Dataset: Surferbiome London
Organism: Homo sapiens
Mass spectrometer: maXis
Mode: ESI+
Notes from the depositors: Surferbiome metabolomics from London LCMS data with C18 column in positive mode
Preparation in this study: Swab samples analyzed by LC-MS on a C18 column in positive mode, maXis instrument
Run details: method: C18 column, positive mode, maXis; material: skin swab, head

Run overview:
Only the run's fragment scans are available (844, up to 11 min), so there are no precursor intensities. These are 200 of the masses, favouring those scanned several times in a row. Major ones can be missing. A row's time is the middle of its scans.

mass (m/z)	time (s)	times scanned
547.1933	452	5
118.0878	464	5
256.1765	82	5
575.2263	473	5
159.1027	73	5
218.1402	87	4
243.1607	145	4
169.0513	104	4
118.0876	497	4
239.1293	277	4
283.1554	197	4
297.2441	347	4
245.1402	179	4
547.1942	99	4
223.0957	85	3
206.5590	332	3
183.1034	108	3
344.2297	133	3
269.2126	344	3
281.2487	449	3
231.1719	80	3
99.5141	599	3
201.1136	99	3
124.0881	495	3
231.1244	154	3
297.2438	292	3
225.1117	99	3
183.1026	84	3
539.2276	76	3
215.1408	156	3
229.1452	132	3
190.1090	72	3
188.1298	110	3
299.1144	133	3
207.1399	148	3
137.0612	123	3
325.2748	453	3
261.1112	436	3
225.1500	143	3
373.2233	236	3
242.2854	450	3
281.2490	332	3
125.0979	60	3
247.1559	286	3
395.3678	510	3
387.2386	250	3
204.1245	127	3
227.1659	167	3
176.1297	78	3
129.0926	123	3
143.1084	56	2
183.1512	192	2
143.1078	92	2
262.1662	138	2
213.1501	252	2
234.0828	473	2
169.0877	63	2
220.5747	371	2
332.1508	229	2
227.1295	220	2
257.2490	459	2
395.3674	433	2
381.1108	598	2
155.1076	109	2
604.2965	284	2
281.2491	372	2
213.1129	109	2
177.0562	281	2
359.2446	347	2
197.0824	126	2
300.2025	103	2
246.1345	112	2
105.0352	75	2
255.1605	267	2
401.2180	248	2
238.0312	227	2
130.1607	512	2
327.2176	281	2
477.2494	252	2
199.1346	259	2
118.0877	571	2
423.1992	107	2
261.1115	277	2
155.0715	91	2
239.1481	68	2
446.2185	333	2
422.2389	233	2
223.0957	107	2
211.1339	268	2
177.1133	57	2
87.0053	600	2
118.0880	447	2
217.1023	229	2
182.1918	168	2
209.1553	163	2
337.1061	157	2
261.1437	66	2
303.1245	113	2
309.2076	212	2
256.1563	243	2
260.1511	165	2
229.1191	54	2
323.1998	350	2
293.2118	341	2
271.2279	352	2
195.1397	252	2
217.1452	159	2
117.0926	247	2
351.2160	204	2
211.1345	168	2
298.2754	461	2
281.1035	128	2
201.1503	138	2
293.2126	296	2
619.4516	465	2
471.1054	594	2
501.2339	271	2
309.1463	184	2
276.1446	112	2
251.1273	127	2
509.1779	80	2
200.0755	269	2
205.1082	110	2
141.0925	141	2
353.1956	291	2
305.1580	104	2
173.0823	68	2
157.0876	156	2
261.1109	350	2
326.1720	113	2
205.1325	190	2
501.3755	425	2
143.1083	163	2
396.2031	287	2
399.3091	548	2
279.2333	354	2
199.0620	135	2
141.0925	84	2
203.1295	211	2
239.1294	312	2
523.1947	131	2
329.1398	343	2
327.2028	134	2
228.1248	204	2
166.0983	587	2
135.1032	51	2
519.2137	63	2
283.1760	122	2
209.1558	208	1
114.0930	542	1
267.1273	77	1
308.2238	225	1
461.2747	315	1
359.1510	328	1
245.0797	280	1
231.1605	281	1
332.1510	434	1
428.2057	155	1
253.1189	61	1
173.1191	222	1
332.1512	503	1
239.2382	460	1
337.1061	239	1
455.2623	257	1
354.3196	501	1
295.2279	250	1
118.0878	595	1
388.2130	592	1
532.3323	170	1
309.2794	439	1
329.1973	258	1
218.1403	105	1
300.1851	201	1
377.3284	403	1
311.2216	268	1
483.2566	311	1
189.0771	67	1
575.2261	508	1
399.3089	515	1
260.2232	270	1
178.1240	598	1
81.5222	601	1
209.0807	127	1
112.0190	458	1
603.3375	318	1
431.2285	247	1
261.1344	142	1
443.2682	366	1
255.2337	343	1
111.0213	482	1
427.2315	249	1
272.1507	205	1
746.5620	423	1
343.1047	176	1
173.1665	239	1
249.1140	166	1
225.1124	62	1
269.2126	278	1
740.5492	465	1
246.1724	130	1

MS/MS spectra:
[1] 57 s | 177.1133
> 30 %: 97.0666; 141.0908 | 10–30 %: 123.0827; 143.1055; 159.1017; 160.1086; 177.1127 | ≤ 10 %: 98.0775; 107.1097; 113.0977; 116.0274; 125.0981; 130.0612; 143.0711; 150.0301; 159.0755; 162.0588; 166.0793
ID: C8H17O4+; most likely C8H16O4 as [M+H]+. No structure assigned. A better scan would help confirm this.
Peak formulas, by exact mass:
- 177.1127 precursor
- 159.1017 C8H15O3+ (H2O lost)
- 141.0908 C8H13O2+ (2 H2O lost)

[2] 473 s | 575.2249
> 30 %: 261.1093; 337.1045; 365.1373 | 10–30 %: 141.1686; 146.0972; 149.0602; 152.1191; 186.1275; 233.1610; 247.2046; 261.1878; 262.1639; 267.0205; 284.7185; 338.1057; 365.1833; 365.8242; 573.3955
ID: C31H36NaO9+; most likely C31H36O9 as [M+Na]+. No structure assigned. A better scan would help confirm this.
Peak formulas, by exact mass:
- 365.1373 C22H21O5+
- 261.1093 C13H18NaO4+
- 247.2046 C17H27O+

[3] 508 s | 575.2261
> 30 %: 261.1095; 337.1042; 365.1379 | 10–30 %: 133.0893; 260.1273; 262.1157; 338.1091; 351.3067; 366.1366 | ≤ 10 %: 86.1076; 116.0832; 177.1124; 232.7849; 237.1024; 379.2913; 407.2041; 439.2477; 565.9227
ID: C31H36NaO9+; most likely C31H36O9 as [M+Na]+. No structure assigned. A better scan would help confirm this.
Peak formulas, by exact mass:
- 439.2477 C27H35O5+ (C4HNaO4 lost)
- 365.1379 C22H21O5+

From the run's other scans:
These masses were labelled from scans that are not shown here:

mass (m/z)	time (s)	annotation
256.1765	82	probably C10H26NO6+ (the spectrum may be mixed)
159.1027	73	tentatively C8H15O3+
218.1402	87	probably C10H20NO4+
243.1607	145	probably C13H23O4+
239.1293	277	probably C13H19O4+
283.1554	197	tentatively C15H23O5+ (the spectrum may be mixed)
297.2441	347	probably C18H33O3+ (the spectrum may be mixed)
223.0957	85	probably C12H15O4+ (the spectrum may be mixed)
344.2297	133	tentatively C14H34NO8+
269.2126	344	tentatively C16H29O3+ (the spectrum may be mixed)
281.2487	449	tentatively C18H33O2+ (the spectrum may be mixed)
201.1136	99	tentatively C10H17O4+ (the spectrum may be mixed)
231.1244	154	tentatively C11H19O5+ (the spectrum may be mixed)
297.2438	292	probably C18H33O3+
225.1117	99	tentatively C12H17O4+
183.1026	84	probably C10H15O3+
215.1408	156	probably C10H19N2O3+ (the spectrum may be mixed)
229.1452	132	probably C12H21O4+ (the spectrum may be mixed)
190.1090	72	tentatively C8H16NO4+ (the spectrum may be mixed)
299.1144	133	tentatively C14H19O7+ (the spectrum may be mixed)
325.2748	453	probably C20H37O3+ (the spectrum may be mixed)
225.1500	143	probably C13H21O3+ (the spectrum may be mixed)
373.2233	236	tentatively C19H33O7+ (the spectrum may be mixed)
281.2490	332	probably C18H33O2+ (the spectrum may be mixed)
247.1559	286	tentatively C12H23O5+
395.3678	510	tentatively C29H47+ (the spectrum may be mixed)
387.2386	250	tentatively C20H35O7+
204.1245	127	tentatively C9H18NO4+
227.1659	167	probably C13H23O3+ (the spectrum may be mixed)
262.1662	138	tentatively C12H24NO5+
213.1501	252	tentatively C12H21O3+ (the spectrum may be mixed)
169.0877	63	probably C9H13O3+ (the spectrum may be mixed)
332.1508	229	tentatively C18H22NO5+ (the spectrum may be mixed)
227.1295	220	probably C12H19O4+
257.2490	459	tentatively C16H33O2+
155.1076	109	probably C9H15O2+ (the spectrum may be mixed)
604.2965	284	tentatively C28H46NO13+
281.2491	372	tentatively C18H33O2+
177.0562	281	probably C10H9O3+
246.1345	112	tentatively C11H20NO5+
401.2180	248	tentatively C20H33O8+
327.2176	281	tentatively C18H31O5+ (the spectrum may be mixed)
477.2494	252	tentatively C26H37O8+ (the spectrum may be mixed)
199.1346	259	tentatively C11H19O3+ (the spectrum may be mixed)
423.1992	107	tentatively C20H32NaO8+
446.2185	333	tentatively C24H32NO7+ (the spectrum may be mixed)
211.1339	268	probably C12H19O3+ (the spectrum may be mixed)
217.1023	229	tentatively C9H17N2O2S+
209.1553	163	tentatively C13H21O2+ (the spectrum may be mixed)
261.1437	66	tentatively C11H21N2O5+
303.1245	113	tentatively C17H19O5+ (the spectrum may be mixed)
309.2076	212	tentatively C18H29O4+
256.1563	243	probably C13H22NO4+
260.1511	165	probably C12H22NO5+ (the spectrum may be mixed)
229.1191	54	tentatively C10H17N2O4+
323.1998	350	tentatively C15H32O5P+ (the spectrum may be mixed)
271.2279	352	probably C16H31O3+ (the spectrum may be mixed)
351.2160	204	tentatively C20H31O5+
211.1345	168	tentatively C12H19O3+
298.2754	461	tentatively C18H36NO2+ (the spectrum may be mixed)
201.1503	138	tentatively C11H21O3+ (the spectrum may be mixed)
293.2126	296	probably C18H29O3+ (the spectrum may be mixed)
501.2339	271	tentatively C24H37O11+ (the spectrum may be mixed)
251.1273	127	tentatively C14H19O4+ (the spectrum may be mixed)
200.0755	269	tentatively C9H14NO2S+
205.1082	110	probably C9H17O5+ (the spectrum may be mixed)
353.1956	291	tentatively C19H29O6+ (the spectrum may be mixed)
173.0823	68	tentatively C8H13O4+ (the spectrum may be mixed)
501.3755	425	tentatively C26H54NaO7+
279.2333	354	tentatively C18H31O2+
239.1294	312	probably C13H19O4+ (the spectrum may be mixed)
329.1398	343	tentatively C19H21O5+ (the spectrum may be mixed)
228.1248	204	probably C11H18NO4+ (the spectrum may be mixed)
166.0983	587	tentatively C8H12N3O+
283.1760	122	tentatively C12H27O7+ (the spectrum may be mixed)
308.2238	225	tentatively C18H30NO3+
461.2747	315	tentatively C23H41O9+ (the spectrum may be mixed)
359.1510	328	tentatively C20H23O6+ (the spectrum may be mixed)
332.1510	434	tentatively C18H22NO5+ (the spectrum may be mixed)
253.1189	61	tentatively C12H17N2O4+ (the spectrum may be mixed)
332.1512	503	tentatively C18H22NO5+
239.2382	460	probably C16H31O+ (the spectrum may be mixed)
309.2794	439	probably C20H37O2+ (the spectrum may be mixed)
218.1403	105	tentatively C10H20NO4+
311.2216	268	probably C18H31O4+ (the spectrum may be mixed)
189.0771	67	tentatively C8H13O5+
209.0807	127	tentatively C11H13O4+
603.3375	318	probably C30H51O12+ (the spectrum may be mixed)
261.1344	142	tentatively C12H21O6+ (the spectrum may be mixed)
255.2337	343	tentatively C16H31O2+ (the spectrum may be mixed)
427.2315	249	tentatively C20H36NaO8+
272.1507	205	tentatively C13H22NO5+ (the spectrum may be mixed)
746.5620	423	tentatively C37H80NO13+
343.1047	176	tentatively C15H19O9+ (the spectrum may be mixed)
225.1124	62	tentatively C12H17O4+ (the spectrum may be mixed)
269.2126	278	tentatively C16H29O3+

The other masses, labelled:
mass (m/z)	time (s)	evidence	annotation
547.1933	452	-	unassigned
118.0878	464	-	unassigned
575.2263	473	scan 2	probably C31H36O9 [M+Na]+
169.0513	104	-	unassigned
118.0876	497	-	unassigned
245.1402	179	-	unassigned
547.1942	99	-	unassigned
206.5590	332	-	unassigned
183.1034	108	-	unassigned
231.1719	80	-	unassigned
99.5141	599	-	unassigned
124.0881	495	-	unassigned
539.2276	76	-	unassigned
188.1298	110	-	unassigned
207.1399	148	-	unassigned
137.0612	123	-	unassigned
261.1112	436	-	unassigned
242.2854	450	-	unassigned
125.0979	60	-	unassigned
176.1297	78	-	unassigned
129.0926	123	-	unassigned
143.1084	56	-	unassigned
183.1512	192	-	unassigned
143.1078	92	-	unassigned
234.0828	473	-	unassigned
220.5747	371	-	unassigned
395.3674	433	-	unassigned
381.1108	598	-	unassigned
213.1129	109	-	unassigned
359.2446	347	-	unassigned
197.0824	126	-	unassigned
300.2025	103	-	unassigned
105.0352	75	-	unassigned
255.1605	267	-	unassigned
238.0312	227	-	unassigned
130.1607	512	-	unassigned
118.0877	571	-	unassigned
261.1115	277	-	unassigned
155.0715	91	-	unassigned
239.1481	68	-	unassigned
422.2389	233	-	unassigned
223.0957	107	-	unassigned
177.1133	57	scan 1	probably C8H16O4 [M+H]+
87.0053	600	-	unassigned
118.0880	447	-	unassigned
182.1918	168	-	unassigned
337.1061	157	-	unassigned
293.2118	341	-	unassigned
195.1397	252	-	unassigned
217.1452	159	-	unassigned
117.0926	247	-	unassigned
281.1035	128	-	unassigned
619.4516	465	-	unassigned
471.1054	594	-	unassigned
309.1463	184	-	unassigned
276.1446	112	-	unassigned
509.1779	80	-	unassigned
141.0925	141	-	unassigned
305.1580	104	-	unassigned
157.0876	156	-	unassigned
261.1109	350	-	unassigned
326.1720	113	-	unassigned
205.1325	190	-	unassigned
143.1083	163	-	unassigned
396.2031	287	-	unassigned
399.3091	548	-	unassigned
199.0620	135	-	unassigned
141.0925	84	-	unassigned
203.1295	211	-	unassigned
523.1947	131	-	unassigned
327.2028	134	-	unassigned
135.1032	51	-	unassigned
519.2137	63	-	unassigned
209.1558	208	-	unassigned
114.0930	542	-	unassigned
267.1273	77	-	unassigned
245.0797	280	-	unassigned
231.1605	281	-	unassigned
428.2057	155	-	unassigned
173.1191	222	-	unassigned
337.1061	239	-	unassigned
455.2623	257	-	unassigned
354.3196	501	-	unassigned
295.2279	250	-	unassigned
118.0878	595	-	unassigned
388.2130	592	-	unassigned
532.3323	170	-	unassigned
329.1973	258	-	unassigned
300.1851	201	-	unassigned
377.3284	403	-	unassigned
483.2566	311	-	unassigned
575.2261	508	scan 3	probably C31H36O9 [M+Na]+
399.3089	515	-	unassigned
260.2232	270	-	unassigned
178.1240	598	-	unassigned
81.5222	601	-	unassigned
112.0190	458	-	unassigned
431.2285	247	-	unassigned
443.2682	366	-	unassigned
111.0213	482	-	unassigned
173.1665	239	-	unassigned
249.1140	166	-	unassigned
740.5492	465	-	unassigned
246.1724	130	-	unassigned